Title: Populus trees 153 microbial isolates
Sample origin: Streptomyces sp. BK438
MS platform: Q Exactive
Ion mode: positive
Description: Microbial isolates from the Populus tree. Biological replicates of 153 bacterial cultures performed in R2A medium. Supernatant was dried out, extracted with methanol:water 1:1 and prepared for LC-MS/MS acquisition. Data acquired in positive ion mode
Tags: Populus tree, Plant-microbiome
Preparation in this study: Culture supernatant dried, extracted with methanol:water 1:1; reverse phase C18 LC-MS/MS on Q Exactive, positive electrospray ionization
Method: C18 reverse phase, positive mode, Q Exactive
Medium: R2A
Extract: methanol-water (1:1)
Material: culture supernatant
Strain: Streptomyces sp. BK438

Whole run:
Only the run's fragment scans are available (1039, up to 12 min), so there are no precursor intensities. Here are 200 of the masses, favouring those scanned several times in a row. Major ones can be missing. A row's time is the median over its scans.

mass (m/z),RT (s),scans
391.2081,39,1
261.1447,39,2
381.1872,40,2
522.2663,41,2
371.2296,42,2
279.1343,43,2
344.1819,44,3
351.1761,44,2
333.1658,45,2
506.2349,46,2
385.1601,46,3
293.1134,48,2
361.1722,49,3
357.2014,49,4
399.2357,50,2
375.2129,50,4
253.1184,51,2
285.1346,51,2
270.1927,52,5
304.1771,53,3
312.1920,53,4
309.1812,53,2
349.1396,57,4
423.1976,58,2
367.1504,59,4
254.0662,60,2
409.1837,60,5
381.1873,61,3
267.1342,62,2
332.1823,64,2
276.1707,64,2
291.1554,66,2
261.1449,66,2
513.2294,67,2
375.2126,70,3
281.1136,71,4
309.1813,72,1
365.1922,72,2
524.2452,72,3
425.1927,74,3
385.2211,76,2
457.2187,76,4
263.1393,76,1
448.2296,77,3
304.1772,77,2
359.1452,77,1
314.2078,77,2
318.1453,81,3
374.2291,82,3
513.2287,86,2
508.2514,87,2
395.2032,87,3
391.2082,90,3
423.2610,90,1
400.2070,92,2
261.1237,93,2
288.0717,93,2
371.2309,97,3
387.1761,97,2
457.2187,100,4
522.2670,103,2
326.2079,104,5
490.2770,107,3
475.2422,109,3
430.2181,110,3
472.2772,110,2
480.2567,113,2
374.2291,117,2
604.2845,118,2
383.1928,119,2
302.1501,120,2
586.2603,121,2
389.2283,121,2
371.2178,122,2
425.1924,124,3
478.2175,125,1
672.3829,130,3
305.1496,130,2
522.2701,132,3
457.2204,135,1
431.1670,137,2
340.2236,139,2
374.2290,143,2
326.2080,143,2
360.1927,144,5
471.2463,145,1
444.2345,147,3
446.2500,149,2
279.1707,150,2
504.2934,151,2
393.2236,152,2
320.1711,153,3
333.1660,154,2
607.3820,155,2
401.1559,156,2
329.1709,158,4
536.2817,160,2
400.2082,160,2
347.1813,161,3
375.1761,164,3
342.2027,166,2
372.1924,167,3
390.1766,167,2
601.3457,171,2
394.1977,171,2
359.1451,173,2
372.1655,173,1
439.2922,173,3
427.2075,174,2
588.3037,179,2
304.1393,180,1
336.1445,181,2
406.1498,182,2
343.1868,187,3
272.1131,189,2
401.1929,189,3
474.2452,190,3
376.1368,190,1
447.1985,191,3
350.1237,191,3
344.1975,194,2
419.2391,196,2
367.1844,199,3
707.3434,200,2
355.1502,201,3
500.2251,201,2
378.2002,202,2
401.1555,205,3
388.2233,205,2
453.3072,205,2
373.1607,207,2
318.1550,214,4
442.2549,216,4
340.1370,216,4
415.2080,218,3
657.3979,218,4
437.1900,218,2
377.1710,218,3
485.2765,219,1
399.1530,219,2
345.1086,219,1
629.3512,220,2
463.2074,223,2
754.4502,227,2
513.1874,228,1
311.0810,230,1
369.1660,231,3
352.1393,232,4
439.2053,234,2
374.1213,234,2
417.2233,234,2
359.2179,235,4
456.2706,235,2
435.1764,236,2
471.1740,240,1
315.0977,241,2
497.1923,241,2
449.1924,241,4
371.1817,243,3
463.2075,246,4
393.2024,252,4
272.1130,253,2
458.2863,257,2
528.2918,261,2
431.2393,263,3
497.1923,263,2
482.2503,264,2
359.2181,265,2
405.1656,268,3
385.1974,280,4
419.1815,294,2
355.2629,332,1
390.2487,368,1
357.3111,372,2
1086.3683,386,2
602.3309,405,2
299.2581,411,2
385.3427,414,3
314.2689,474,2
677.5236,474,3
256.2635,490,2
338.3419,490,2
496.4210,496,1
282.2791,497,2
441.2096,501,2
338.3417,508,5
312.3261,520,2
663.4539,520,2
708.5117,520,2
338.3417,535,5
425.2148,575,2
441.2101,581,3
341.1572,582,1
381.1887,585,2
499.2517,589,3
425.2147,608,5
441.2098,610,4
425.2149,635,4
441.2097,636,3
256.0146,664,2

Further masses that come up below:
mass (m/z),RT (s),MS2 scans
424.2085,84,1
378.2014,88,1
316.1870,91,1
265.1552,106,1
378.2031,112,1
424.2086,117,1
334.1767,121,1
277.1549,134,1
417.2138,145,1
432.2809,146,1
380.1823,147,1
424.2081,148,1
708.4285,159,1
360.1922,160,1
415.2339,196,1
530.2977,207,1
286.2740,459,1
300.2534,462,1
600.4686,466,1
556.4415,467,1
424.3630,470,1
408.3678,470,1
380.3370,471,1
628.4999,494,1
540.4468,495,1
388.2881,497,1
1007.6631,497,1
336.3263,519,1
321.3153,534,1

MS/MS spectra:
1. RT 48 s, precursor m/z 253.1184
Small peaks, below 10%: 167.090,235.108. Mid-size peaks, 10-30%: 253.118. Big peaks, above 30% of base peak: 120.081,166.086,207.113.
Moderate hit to Ser-phe, NC(CO)C(=O)NC(Cc1ccccc1)C(=O)O; C12H16N2O4 as [M+H]+. The formula is firmer than the structure.
Peaks:
- m/z 166.086 C9H12NO2+ (C3H5NO2 lost)
- m/z 207.113 C11H15N2O2+ (CH2O2 lost)
- m/z 235.108 C12H15N2O3+ (H2O lost)
- m/z 253.118 C12H17N2O4+ precursor

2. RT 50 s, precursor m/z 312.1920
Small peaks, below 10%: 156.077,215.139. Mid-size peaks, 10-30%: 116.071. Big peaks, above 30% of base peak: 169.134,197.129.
[M+H]+ of C15H25N3O4; a weak lead is Pro-Val-Pro, CC(C)C(NC(=O)C1CCCN1)C(=O)N1CCCC1C(=O)O or something close to it. (p = 0.52).
Structure candidates for C15H25N3O4 [M+H]+, most likely first:
- Pro-Val-Pro, CC(C)C(NC(=O)C1CCCN1)C(=O)N1CCCC1C(=O)O 42%
- Val-pro-pro, CC(C)C(N)C(=O)N1CCCC1C(=O)N1CCCC1C(=O)O 11%
- not listed 47%
Peaks:
- m/z 116.071 C5H10NO2+
- m/z 156.077 C6H10N3O2+
- m/z 169.134 C9H17N2O+
- m/z 197.129 C10H17N2O2+
- m/z 215.139 C10H19N2O3+ (C5H7NO lost)

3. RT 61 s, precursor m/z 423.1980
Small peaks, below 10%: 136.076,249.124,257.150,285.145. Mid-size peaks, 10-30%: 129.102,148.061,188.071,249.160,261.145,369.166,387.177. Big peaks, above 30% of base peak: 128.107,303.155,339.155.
[M+H]+ of C17H30N2O10; a weak lead is N-Fructosyl isoleucylglutamate, CCC(C)C(NCC1(O)OCC(O)C(O)C1O)C(=O)NC(CCC(=O)O)C(=O)O or something close to it. (p = 0.51).
Peaks:
- m/z 128.107 C7H14NO+
- m/z 136.076 C8H10NO+
- m/z 148.061 C5H10NO4+
- m/z 188.071 C11H10NO2+
- m/z 249.160 C14H21N2O2+
- m/z 257.150 C12H21N2O4+
- m/z 261.145 C11H21N2O5+
- m/z 285.145 C13H21N2O5+
- m/z 303.155 C13H23N2O6+
- m/z 339.155 C16H23N2O6+
- m/z 369.166 C17H25N2O7+ (3 H2O lost)
- m/z 387.177 C17H27N2O8+ (2 H2O lost)

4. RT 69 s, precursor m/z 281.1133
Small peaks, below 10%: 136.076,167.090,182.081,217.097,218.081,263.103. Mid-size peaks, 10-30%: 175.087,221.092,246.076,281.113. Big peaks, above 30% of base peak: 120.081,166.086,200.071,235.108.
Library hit: Asp-Phe; C13H16N2O5; [M+H]+; NC(CC(=O)O)C(O)=NC(Cc1ccccc1)C(=O)O.
Peaks:
- m/z 166.086 C9H12NO2+
- m/z 175.087 C10H11N2O+
- m/z 200.071 C12H10NO2+
- m/z 217.097 C12H13N2O2+ (CH2O2 + H2O lost)
- m/z 218.081 C12H12NO3+ (CH5NO2 lost)
- m/z 221.092 C11H13N2O3+ (*C(N)C(O)=NC(Cc1ccccc1)C(=O)O)
- m/z 235.108 C12H15N2O3+ (CH2O2 lost)
- m/z 246.076 C13H12NO4+ (H2O + NH3 lost)
- m/z 263.103 C13H15N2O4+ (H2O lost)
- m/z 281.113 C13H17N2O5+ precursor

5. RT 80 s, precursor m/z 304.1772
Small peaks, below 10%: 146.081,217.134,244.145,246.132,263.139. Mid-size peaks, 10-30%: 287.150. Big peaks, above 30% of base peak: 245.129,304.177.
[M+H]+ of C15H21N5O2; a weak lead is N=C(N)NCCCC1NC(=O)C(Cc2ccccc2)NC1=O or something close to it. (p = 0.66). Class: Carboxylic acids and derivatives.
Peaks:
- m/z 217.134 C13H17N2O+ (C2H5N3O lost)
- m/z 244.145 C14H18N3O+ (CH4N2O lost)
- m/z 245.129 C14H17N2O2+ (CH5N3 lost)
- m/z 287.150 C15H19N4O2+ (NH3 lost)
- m/z 304.177 C15H22N5O2+ precursor

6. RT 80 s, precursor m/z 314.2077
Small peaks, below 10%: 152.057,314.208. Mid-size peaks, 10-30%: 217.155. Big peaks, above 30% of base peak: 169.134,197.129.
Likely Pro-Val-Val, CC(C)C(NC(=O)C(NC(=O)C1CCCN1)C(C)C)C(=O)O or a close isomer (C15H27N3O4, [M+H]+). (p = 0.79).
Peaks:
- m/z 169.134 C9H17N2O+
- m/z 197.129 C10H17N2O2+
- m/z 217.155 C10H21N2O3+ (C5H7NO lost)
- m/z 314.208 C15H28N3O4+ precursor

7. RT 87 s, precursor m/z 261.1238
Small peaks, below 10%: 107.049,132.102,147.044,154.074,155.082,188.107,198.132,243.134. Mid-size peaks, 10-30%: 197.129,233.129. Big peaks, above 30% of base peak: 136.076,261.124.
[M+H]+ of C14H16N2O3: cyclo(tyrosyl-prolyl), O=C1NC(Cc2ccc(O)cc2)C(=O)N2CCCC12, or an isomer much like it. (p = 0.93).
Structure candidates for C14H16N2O3 [M+H]+, most likely first:
- cyclo(tyrosyl-prolyl), O=C1NC(Cc2ccc(O)cc2)C(=O)N2CCCC12 25%
- not listed 75%
Peaks:
- m/z 107.049 C7H7O+
- m/z 136.076 C8H10NO+
- m/z 147.044 C9H7O2+
- m/z 155.082 C7H11N2O2+
- m/z 188.107 C12H14NO+ (C2H3NO2 lost)
- m/z 233.129 C13H17N2O2+ (CO lost)
- m/z 261.124 C14H17N2O3+ precursor

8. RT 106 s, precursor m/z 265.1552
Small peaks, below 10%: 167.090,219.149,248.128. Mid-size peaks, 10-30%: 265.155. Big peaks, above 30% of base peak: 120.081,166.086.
[M+H]+ of C14H20N2O3; a weak lead is 2-(5-aminopentanoylamino)-3-phenylpropanoic acid, NCCCCC(=O)NC(Cc1ccccc1)C(=O)O or something close to it. (p = 0.51).
Structure candidates for C14H20N2O3 [M+H]+, most likely first:
- 2-(5-aminopentanoylamino)-3-phenylpropanoic acid, NCCCCC(=O)NC(Cc1ccccc1)C(=O)O 13%
- 2-(4-aminopentanoylamino)-3-phenylpropanoic acid, CC(N)CCC(=O)NC(Cc1ccccc1)C(=O)O 11%
- 2-[(4-amino-2-methylbutanoyl)amino]-3-phenylpropanoic acid, CC(CCN)C(=O)NC(Cc1ccccc1)C(=O)O 4%
- not listed 72%
Peaks:
- m/z 166.086 C9H12NO2+ (C5H9NO lost)
- m/z 219.149 C13H19N2O+ (CH2O2 lost)
- m/z 248.128 C14H18NO3+ (NH3 lost)
- m/z 265.155 C14H21N2O3+ precursor

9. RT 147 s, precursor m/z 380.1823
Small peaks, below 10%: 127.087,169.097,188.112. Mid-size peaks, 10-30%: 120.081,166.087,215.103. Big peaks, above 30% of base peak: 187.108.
Likely Asp-Val-Phe, CC(C)C(NC(=O)C(N)CC(=O)O)C(=O)NC(Cc1ccccc1)C(=O)O or a close isomer (C18H25N3O6, [M+H]+). (p = 0.70).
Peaks:
- m/z 127.087 C6H11N2O+
- m/z 166.087 C9H12NO2+
- m/z 169.097 C8H13N2O2+
- m/z 187.108 C8H15N2O3+
- m/z 215.103 C9H15N2O4+

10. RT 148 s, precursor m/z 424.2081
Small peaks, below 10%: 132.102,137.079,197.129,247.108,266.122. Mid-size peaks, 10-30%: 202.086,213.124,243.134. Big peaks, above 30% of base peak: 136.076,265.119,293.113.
[M+H]+ of C20H29N3O7; a weak lead is Tyr-Leu-Glu, CC(C)CC(NC(=O)C(N)Cc1ccc(O)cc1)C(=O)NC(CCC(=O)O)C(=O)O or something close to it. (p = 0.51).
Peaks:
- m/z 132.102 C6H14NO2+
- m/z 136.076 C8H10NO+
- m/z 197.129 C10H17N2O2+
- m/z 202.086 C12H12NO2+
- m/z 213.124 C10H17N2O3+
- m/z 243.134 C11H19N2O4+
- m/z 247.108 C13H15N2O3+
- m/z 265.119 C13H17N2O4+
- m/z 293.113 C14H17N2O5+

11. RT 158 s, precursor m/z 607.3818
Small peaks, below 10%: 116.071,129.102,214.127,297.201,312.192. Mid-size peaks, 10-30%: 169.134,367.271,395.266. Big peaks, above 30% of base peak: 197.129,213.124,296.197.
[M+H]+ of C30H50N6O7; a weak lead is CC(C)C(NC(=O)C1CCCN1)C(=O)NC(C(=O)NC(C(=O)N1CCCC1C(=O)N1CCCC1C(=O)O)C(C)C)C(C)C or something close to it. (p = 0.65).
Peaks:
- m/z 116.071 C5H10NO2+
- m/z 169.134 C9H17N2O+
- m/z 197.129 C10H17N2O2+
- m/z 213.124 C10H17N2O3+
- m/z 296.197 C15H26N3O3+
- m/z 312.192 C15H26N3O4+
- m/z 367.271 C19H35N4O3+
- m/z 395.266 C20H35N4O4+

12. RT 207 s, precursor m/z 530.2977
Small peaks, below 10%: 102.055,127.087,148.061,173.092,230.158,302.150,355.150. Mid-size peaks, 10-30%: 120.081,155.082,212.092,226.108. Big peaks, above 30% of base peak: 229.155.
[M+H]+ of C27H39N5O6; a weak lead is CCC(C)C(NC(=O)C1CCCN1C(=O)C(Cc1ccccc1)NC(=O)C1CCCN1C(=O)CN)C(=O)O or something close to it. (p = 0.51).
Peaks:
- m/z 102.055 C4H8NO2+
- m/z 127.087 C6H11N2O+
- m/z 148.061 C5H10NO4+
- m/z 155.082 C7H11N2O2+
- m/z 173.092 C7H13N2O3+
- m/z 212.092 C10H14NO4+
- m/z 226.108 C11H16NO4+
- m/z 229.155 C11H21N2O3+
- m/z 302.150 C16H20N3O3+

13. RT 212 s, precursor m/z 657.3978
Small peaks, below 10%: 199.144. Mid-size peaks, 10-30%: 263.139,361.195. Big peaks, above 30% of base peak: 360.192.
Likely CC(C)C(N)C(=O)NC(C(=O)NC(C(=O)N1CCCC1C(=O)N1CCCC1C(=O)NC(Cc1ccccc1)C(=O)O)C(C)C)C(C)C or a close isomer (C34H52N6O7, [M+H]+). (p = 0.72). Class: Polypeptides.
Peaks:
- m/z 199.144 C10H19N2O2+
- m/z 263.139 C14H19N2O3+
- m/z 360.192 C19H26N3O4+

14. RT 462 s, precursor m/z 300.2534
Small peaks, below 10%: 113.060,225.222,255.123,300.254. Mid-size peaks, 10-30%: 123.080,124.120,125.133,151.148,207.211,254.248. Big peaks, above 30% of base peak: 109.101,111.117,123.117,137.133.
[M+H]+ of C17H33NO3; a weak lead is Gly-C15:0, CCCCCCCCCCCCCCC(=O)NCC(=O)O or something close to it. (p = 0.50).
Peaks:
- m/z 109.101 C8H13+
- m/z 111.117 C8H15+
- m/z 113.060 C6H9O2+
- m/z 123.080 C8H11O+
- m/z 123.117 C9H15+
- m/z 125.133 C9H17+
- m/z 137.133 C10H17+
- m/z 151.148 C11H19+
- m/z 207.211 C15H27+ (C2H7NO3 lost)
- m/z 225.222 C15H29O+ (C2H5NO2 lost)
- m/z 254.248 C16H32NO+ (CH2O2 lost)
- m/z 300.254 C17H34NO3+ precursor

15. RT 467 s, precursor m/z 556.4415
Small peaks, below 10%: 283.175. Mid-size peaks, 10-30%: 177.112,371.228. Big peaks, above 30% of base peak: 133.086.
[M+NH4]+ of C28H58O9; a weak lead is Octaethylene glycol monododecyl ether, CCCCCCCCCCCCOCCOCCOCCOCCOCCOCCOCCOCCO or something close to it. (p = 0.68).
Peaks:
- m/z 133.086 C6H13O3+
- m/z 177.112 C8H17O4+
- m/z 283.175 C12H27O7+
- m/z 371.228 C16H35O9+

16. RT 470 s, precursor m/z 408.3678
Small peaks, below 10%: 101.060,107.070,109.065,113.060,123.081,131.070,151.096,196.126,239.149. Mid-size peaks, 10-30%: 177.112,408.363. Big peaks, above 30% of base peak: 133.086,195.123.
[M+NH4]+ of C22H46O5; a weak lead is 2-[2-[2-(2-tetradecoxyethoxy)ethoxy]ethoxy]ethanol, CCCCCCCCCCCCCCOCCOCCOCCOCCO or something close to it. (p = 0.69).
Peaks:
- m/z 101.060 C5H9O2+
- m/z 107.070 C4H11O3+
- m/z 109.065 C7H9O+
- m/z 113.060 C6H9O2+
- m/z 123.081 C8H11O+
- m/z 131.070 C6H11O3+
- m/z 151.096 C6H15O4+
- m/z 195.123 C8H19O5+

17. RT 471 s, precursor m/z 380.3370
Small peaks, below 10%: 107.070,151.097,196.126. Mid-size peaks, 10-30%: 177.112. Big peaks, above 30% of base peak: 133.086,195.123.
[M+NH4]+ of C20H42O5; a weak lead is 3,6,9,12-Tetraoxatetracosan-1-ol, CCCCCCCCCCCCOCCOCCOCCOCCO or something close to it. (p = 0.56).
Peaks:
- m/z 107.070 C4H11O3+
- m/z 151.097 C6H15O4+
- m/z 195.123 C8H19O5+

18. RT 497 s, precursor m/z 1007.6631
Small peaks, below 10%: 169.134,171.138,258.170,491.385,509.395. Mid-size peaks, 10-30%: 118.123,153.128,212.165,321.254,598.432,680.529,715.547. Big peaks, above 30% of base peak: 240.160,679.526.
[M+H]+ of C51H94N2O17; a weak lead is CCCCCCCC(CC(=O)NC(CO)C(=O)NC(CO)CC(C)C)OC(=O)CC(CCCCCCC)OC(=O)CC(CCCCCCC)OC1OC(C)C(O)C(OC2OC(C)C(O)C(O)C2O)C1O or something close to it. (p = 0.52).
Structure candidates for C51H94N2O17 [M+H]+, most likely first:
- CCCCCCCC(CC(=O)NC(CO)C(=O)NC(CO)CC(C)C)OC(=O)CC(CCCCCCC)OC(=O)CC(CCCCCCC)OC1OC(C)C(O)C(OC2OC(C)C(O)C(O)C2O)C1O 19%
- not listed 81%
Peaks:
- m/z 118.123 C6H16NO+
- m/z 153.128 C10H17O+
- m/z 169.134 C9H17N2O+
- m/z 171.138 C10H19O2+
- m/z 212.165 C12H22NO2+
- m/z 240.160 C13H22NO3+
- m/z 258.170 C13H24NO4+
- m/z 321.254 C19H33N2O2+
- m/z 491.385 C29H51N2O4+
- m/z 509.395 C29H53N2O5+
- m/z 598.432 C33H60NO8+
- m/z 679.526 C39H71N2O7+
- m/z 715.547 C39H75N2O9+

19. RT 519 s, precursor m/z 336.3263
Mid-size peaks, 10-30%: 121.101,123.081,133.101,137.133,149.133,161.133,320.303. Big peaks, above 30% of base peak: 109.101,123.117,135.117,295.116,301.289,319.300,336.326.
Likely the lipid FA 22:2 amide (C22H41NO, [M+H]+). (p = 0.83).
Peaks:
- m/z 109.101 C8H13+
- m/z 121.101 C9H13+
- m/z 123.081 C8H11O+
- m/z 123.117 C9H15+
- m/z 133.101 C10H13+
- m/z 135.117 C10H15+
- m/z 137.133 C10H17+
- m/z 149.133 C11H17+
- m/z 161.133 C12H17+
- m/z 301.289 C22H37+ (H2O + NH3 lost)
- m/z 319.300 C22H39O+ (NH3 lost)
- m/z 336.326 C22H42NO+ precursor

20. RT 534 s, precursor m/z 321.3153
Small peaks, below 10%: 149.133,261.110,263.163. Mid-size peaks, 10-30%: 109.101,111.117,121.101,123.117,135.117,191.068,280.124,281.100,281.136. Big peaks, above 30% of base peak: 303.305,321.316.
Tentatively the lipid FA 22:1 (C22H42O2, [M+H-H2O]+). (p = 0.57).
Peaks:
- m/z 109.101 C8H13+
- m/z 111.117 C8H15+
- m/z 121.101 C9H13+
- m/z 123.117 C9H15+
- m/z 135.117 C10H15+
- m/z 149.133 C11H17+
- m/z 303.305 C22H39+ (H2O lost)
- m/z 321.316 C22H41O+ precursor

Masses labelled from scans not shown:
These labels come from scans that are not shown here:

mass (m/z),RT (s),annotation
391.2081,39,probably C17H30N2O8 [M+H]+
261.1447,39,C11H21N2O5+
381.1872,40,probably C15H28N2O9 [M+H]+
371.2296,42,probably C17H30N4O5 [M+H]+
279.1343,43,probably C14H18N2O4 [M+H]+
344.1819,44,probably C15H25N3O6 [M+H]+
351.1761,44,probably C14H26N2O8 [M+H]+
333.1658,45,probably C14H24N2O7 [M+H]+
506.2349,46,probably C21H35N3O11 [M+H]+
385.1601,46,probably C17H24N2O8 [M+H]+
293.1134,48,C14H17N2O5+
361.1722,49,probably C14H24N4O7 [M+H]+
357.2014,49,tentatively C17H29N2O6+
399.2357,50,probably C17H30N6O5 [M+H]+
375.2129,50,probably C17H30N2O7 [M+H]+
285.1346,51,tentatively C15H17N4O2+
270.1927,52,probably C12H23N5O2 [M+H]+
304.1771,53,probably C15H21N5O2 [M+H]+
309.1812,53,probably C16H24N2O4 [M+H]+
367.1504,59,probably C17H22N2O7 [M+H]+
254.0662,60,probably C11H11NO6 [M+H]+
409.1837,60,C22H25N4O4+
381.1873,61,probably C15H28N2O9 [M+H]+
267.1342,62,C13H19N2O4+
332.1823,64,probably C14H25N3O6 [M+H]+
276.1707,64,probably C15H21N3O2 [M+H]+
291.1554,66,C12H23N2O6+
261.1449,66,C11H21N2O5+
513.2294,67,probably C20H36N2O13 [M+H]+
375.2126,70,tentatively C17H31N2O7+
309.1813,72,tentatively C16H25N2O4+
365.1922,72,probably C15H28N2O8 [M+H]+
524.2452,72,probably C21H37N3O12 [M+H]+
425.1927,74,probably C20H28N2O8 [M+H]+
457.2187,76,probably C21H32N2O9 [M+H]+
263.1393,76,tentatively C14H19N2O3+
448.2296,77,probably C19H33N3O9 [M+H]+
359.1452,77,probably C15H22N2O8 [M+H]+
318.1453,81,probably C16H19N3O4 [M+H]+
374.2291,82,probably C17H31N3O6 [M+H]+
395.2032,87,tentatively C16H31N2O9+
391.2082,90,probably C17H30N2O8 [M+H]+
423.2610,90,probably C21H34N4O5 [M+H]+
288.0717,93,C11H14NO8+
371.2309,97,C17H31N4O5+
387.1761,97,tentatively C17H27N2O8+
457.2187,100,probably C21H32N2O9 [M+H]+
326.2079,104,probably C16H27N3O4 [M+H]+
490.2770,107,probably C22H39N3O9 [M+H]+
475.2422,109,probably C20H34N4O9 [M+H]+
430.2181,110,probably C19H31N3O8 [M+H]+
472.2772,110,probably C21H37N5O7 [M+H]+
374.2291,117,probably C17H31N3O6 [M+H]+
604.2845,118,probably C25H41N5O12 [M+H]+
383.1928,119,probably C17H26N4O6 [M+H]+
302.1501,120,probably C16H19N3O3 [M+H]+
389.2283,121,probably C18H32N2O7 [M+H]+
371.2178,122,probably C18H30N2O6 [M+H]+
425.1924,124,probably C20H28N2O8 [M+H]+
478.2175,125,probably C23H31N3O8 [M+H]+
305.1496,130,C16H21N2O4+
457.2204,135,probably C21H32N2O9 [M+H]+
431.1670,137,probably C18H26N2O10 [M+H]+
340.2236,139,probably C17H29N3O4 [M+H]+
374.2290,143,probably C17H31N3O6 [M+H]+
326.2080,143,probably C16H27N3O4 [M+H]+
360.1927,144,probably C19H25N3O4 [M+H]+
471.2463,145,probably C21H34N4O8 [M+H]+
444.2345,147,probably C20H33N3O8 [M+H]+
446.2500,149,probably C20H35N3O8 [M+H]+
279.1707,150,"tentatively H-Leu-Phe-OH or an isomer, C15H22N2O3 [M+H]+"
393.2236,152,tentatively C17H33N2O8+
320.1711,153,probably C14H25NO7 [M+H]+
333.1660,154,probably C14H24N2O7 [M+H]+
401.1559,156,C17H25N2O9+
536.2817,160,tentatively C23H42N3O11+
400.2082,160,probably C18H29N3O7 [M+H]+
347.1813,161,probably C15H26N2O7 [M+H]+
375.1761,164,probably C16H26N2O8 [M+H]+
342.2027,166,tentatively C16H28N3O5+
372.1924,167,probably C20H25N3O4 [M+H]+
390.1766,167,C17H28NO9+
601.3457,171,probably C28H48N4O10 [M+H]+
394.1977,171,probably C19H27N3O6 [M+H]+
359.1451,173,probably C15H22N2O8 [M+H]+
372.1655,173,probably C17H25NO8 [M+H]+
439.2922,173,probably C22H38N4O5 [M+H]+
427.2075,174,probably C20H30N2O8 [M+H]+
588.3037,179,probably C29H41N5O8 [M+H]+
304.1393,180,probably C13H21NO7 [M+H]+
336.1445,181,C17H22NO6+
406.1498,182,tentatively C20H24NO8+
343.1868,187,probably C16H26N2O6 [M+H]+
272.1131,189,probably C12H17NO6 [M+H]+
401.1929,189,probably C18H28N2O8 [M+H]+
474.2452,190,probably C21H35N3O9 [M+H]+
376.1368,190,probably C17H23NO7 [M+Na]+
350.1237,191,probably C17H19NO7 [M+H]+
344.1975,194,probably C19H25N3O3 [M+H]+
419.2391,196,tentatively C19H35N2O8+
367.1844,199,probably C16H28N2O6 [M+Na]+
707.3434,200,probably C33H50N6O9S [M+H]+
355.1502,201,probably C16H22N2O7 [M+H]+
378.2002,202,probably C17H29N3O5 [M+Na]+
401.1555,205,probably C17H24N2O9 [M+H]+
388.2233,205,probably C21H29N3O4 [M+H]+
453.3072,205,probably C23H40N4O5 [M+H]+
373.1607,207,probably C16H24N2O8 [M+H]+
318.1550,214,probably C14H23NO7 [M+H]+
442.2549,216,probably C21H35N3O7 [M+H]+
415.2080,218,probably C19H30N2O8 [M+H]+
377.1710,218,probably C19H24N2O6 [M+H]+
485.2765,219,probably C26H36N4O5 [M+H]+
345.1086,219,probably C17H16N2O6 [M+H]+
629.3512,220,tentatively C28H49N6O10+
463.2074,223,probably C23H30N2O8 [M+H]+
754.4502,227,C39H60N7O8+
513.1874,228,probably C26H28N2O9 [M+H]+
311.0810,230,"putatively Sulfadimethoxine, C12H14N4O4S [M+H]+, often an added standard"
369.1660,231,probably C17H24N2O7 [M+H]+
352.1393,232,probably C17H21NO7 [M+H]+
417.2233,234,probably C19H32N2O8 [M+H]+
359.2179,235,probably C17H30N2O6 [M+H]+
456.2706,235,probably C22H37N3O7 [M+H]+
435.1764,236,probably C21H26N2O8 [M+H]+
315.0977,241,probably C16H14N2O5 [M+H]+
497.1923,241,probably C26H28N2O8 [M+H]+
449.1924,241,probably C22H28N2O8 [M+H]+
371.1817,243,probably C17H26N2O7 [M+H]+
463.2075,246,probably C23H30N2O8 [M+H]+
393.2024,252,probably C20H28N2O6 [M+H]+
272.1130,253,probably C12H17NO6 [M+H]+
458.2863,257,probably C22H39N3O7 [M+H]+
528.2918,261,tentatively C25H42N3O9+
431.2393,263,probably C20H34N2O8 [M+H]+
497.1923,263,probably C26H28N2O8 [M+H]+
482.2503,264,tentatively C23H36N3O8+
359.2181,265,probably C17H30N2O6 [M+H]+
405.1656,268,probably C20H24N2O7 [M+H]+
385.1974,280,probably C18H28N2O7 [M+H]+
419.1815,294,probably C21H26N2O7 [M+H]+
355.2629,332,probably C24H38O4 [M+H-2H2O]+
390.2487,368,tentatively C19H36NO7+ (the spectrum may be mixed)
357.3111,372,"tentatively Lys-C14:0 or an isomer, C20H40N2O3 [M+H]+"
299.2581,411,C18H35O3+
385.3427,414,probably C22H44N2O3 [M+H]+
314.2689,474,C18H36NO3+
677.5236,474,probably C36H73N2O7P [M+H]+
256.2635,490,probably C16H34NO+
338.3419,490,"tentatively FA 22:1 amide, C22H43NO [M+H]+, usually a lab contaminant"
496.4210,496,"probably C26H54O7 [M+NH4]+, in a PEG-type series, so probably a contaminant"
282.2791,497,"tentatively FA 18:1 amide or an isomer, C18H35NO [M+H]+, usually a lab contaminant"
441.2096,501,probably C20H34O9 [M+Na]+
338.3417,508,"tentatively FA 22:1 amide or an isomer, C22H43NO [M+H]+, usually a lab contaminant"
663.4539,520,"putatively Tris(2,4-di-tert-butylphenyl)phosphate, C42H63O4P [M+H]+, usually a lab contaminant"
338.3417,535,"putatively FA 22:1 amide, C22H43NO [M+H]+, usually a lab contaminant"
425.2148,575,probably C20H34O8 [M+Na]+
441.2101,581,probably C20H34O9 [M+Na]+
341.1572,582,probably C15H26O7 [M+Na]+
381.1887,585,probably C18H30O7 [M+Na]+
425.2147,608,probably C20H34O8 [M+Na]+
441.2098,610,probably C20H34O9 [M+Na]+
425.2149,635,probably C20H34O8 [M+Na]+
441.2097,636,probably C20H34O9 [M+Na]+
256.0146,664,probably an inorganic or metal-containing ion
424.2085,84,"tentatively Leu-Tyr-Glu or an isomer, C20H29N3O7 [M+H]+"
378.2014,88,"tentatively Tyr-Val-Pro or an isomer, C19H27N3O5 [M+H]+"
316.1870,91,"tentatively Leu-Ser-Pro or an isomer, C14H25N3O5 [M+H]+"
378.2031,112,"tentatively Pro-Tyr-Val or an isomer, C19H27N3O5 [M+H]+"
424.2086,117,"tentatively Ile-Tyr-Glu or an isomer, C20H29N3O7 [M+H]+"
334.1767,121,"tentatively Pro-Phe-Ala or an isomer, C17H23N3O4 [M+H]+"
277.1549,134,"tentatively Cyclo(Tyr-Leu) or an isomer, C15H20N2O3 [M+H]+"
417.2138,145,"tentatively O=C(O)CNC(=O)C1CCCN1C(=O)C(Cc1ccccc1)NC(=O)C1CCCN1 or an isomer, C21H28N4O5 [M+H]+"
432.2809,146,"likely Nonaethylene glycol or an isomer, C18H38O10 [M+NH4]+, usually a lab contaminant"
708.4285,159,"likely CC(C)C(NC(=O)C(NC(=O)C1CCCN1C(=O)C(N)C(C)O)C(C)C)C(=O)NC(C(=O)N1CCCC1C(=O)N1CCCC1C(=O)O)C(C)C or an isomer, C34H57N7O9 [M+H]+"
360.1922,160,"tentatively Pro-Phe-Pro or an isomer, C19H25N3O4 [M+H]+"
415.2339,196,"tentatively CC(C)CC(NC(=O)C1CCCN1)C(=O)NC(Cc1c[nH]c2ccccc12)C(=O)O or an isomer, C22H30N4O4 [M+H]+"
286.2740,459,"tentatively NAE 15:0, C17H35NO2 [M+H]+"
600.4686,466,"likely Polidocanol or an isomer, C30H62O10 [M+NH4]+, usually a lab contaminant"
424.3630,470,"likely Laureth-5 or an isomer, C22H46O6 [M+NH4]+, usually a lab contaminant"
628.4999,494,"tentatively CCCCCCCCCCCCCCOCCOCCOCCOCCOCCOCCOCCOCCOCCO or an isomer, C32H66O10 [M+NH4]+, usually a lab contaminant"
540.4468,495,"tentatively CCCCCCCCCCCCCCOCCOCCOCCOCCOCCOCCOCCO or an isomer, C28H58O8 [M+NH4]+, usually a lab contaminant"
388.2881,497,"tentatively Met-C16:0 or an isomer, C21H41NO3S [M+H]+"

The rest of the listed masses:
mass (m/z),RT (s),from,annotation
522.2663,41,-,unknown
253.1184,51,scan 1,"tentatively Ser-phe or an isomer, C12H16N2O4 [M+H]+"
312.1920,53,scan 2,"tentatively Pro-Val-Pro or an isomer, C15H25N3O4 [M+H]+"
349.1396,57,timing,probably [M+H-H2O]+ of the molecule that gives 367.1504 (C17H22N2O7)
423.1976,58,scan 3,"tentatively N-Fructosyl isoleucylglutamate or an isomer, C17H30N2O10 [M+H]+"
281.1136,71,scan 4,"putatively Asp-Phe, C13H16N2O5 [M+H]+"
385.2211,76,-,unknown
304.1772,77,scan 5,"tentatively N=C(N)NCCCC1NC(=O)C(Cc2ccccc2)NC1=O or an isomer, C15H21N5O2 [M+H]+"
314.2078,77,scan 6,"likely Pro-Val-Val or an isomer, C15H27N3O4 [M+H]+"
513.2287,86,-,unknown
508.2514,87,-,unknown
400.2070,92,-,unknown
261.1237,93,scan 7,"cyclo(tyrosyl-prolyl) or an isomer, C14H16N2O3 [M+H]+"
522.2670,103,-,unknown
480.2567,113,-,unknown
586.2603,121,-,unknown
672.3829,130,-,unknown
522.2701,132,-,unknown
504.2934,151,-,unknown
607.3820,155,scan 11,"tentatively CC(C)C(NC(=O)C1CCCN1)C(=O)NC(C(=O)NC(C(=O)N1CCCC1C(=O)N1CCCC1C(=O)O)C(C)C)C(C)C or an isomer, C30H50N6O7 [M+H]+"
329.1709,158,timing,probably [M+H-H2O]+ of the molecule that gives 347.1813 (C15H26N2O7)
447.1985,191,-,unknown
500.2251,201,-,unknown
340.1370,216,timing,probably [M+Na]+ of the molecule that gives 318.1550 (C14H23NO7)
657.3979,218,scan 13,"likely CC(C)C(N)C(=O)NC(C(=O)NC(C(=O)N1CCCC1C(=O)N1CCCC1C(=O)NC(Cc1ccccc1)C(=O)O)C(C)C)C(C)C or an isomer, C34H52N6O7 [M+H]+"
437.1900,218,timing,probably [M+Na]+ of the molecule that gives 415.2080 (C19H30N2O8)
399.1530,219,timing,probably [M+Na]+ of the molecule that gives 377.1710 (C19H24N2O6)
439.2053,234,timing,probably [M+Na]+ of the molecule that gives 417.2233 (C19H32N2O8)
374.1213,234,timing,probably [M+Na]+ of the molecule that gives 352.1393 (C17H21NO7)
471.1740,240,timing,probably [M+Na]+ of the molecule that gives 449.1924 (C22H28N2O8)
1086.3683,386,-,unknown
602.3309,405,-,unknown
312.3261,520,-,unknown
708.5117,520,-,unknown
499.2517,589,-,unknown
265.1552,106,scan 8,"tentatively 2-(5-aminopentanoylamino)-3-phenylpropanoic acid or an isomer, C14H20N2O3 [M+H]+"
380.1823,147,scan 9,"likely Asp-Val-Phe or an isomer, C18H25N3O6 [M+H]+"
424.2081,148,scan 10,"tentatively Tyr-Leu-Glu or an isomer, C20H29N3O7 [M+H]+"
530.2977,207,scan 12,"tentatively CCC(C)C(NC(=O)C1CCCN1C(=O)C(Cc1ccccc1)NC(=O)C1CCCN1C(=O)CN)C(=O)O or an isomer, C27H39N5O6 [M+H]+"
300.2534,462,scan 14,"tentatively Gly-C15:0 or an isomer, C17H33NO3 [M+H]+"
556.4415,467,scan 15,"tentatively Octaethylene glycol monododecyl ether or an isomer, C28H58O9 [M+NH4]+, usually a lab contaminant"
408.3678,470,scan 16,"tentatively 2-[2-[2-(2-tetradecoxyethoxy)ethoxy]ethoxy]ethanol or an isomer, C22H46O5 [M+NH4]+, usually a lab contaminant"
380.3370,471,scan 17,"tentatively 3,6,9,12-Tetraoxatetracosan-1-ol or an isomer, C20H42O5 [M+NH4]+, usually a lab contaminant"
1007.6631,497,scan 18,"tentatively CCCCCCCC(CC(=O)NC(CO)C(=O)NC(CO)CC(C)C)OC(=O)CC(CCCCCCC)OC(=O)CC(CCCCCCC)OC1OC(C)C(O)C(OC2OC(C)C(O)C(O)C2O)C1O or an isomer, C51H94N2O17 [M+H]+"
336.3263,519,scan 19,"likely FA 22:2 amide, C22H41NO [M+H]+, usually a lab contaminant"
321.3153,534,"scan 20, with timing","tentatively FA 22:1, C22H42O2 [M+H-H2O]+, though it may just be [M+H-NH3]+ of the molecule that gives 338.3417 (putatively FA 22:1 amide), usually a lab contaminant"

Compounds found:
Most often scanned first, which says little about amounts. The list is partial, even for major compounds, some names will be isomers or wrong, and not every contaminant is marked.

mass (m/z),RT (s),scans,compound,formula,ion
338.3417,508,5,"tentatively FA 22:1 amide or an isomer, usually a lab contaminant",C22H43NO,[M+H]+
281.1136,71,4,putatively Asp-Phe,C13H16N2O5,[M+H]+
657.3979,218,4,likely CC(C)C(N)C(=O)NC(C(=O)NC(C(=O)N1CCCC1C(=O)N1CCCC1C(=O)NC(Cc1ccccc1)C(=O)O)C(C)C)C(C)C or an isomer,C34H52N6O7,[M+H]+
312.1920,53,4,tentatively Pro-Val-Pro or an isomer,C15H25N3O4,[M+H]+
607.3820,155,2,tentatively CC(C)C(NC(=O)C1CCCN1)C(=O)NC(C(=O)NC(C(=O)N1CCCC1C(=O)N1CCCC1C(=O)O)C(C)C)C(C)C or an isomer,C30H50N6O7,[M+H]+
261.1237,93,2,cyclo(tyrosyl-prolyl) or an isomer,C14H16N2O3,[M+H]+
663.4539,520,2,"putatively Tris(2,4-di-tert-butylphenyl)phosphate, usually a lab contaminant",C42H63O4P,[M+H]+
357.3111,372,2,tentatively Lys-C14:0 or an isomer,C20H40N2O3,[M+H]+
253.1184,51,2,tentatively Ser-phe or an isomer,C12H16N2O4,[M+H]+
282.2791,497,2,"tentatively FA 18:1 amide or an isomer, usually a lab contaminant",C18H35NO,[M+H]+
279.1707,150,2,tentatively H-Leu-Phe-OH or an isomer,C15H22N2O3,[M+H]+
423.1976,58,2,tentatively N-Fructosyl isoleucylglutamate or an isomer,C17H30N2O10,[M+H]+
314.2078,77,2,likely Pro-Val-Val or an isomer,C15H27N3O4,[M+H]+
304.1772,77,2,tentatively N=C(N)NCCCC1NC(=O)C(Cc2ccccc2)NC1=O or an isomer,C15H21N5O2,[M+H]+
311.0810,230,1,"putatively Sulfadimethoxine, often an added standard",C12H14N4O4S,[M+H]+
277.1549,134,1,tentatively Cyclo(Tyr-Leu) or an isomer,C15H20N2O3,[M+H]+
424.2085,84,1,tentatively Leu-Tyr-Glu or an isomer,C20H29N3O7,[M+H]+
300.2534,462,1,tentatively Gly-C15:0 or an isomer,C17H33NO3,[M+H]+
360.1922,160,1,tentatively Pro-Phe-Pro or an isomer,C19H25N3O4,[M+H]+
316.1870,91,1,tentatively Leu-Ser-Pro or an isomer,C14H25N3O5,[M+H]+
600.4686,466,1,"likely Polidocanol or an isomer, usually a lab contaminant",C30H62O10,[M+NH4]+
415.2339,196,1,tentatively CC(C)CC(NC(=O)C1CCCN1)C(=O)NC(Cc1c[nH]c2ccccc12)C(=O)O or an isomer,C22H30N4O4,[M+H]+
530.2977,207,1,tentatively CCC(C)C(NC(=O)C1CCCN1C(=O)C(Cc1ccccc1)NC(=O)C1CCCN1C(=O)CN)C(=O)O or an isomer,C27H39N5O6,[M+H]+
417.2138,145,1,tentatively O=C(O)CNC(=O)C1CCCN1C(=O)C(Cc1ccccc1)NC(=O)C1CCCN1 or an isomer,C21H28N4O5,[M+H]+
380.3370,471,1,"tentatively 3,6,9,12-Tetraoxatetracosan-1-ol or an isomer, usually a lab contaminant",C20H42O5,[M+NH4]+
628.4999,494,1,"tentatively CCCCCCCCCCCCCCOCCOCCOCCOCCOCCOCCOCCOCCOCCO or an isomer, usually a lab contaminant",C32H66O10,[M+NH4]+
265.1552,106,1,tentatively 2-(5-aminopentanoylamino)-3-phenylpropanoic acid or an isomer,C14H20N2O3,[M+H]+
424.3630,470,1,"likely Laureth-5 or an isomer, usually a lab contaminant",C22H46O6,[M+NH4]+
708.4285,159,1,likely CC(C)C(NC(=O)C(NC(=O)C1CCCN1C(=O)C(N)C(C)O)C(C)C)C(=O)NC(C(=O)N1CCCC1C(=O)N1CCCC1C(=O)O)C(C)C or an isomer,C34H57N7O9,[M+H]+
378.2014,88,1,tentatively Tyr-Val-Pro or an isomer,C19H27N3O5,[M+H]+
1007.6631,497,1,tentatively CCCCCCCC(CC(=O)NC(CO)C(=O)NC(CO)CC(C)C)OC(=O)CC(CCCCCCC)OC(=O)CC(CCCCCCC)OC1OC(C)C(O)C(OC2OC(C)C(O)C(O)C2O)C1O or an isomer,C51H94N2O17,[M+H]+
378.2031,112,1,tentatively Pro-Tyr-Val or an isomer,C19H27N3O5,[M+H]+
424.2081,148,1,tentatively Tyr-Leu-Glu or an isomer,C20H29N3O7,[M+H]+
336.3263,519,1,"likely FA 22:2 amide, usually a lab contaminant",C22H41NO,[M+H]+
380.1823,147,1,likely Asp-Val-Phe or an isomer,C18H25N3O6,[M+H]+
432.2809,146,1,"likely Nonaethylene glycol or an isomer, usually a lab contaminant",C18H38O10,[M+NH4]+
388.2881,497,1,tentatively Met-C16:0 or an isomer,C21H41NO3S,[M+H]+
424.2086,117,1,tentatively Ile-Tyr-Glu or an isomer,C20H29N3O7,[M+H]+
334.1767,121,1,tentatively Pro-Phe-Ala or an isomer,C17H23N3O4,[M+H]+
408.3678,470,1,"tentatively 2-[2-[2-(2-tetradecoxyethoxy)ethoxy]ethoxy]ethanol or an isomer, usually a lab contaminant",C22H46O5,[M+NH4]+
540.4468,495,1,"tentatively CCCCCCCCCCCCCCOCCOCCOCCOCCOCCOCCOCCO or an isomer, usually a lab contaminant",C28H58O8,[M+NH4]+
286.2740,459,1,tentatively NAE 15:0,C17H35NO2,[M+H]+
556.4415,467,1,"tentatively Octaethylene glycol monododecyl ether or an isomer, usually a lab contaminant",C28H58O9,[M+NH4]+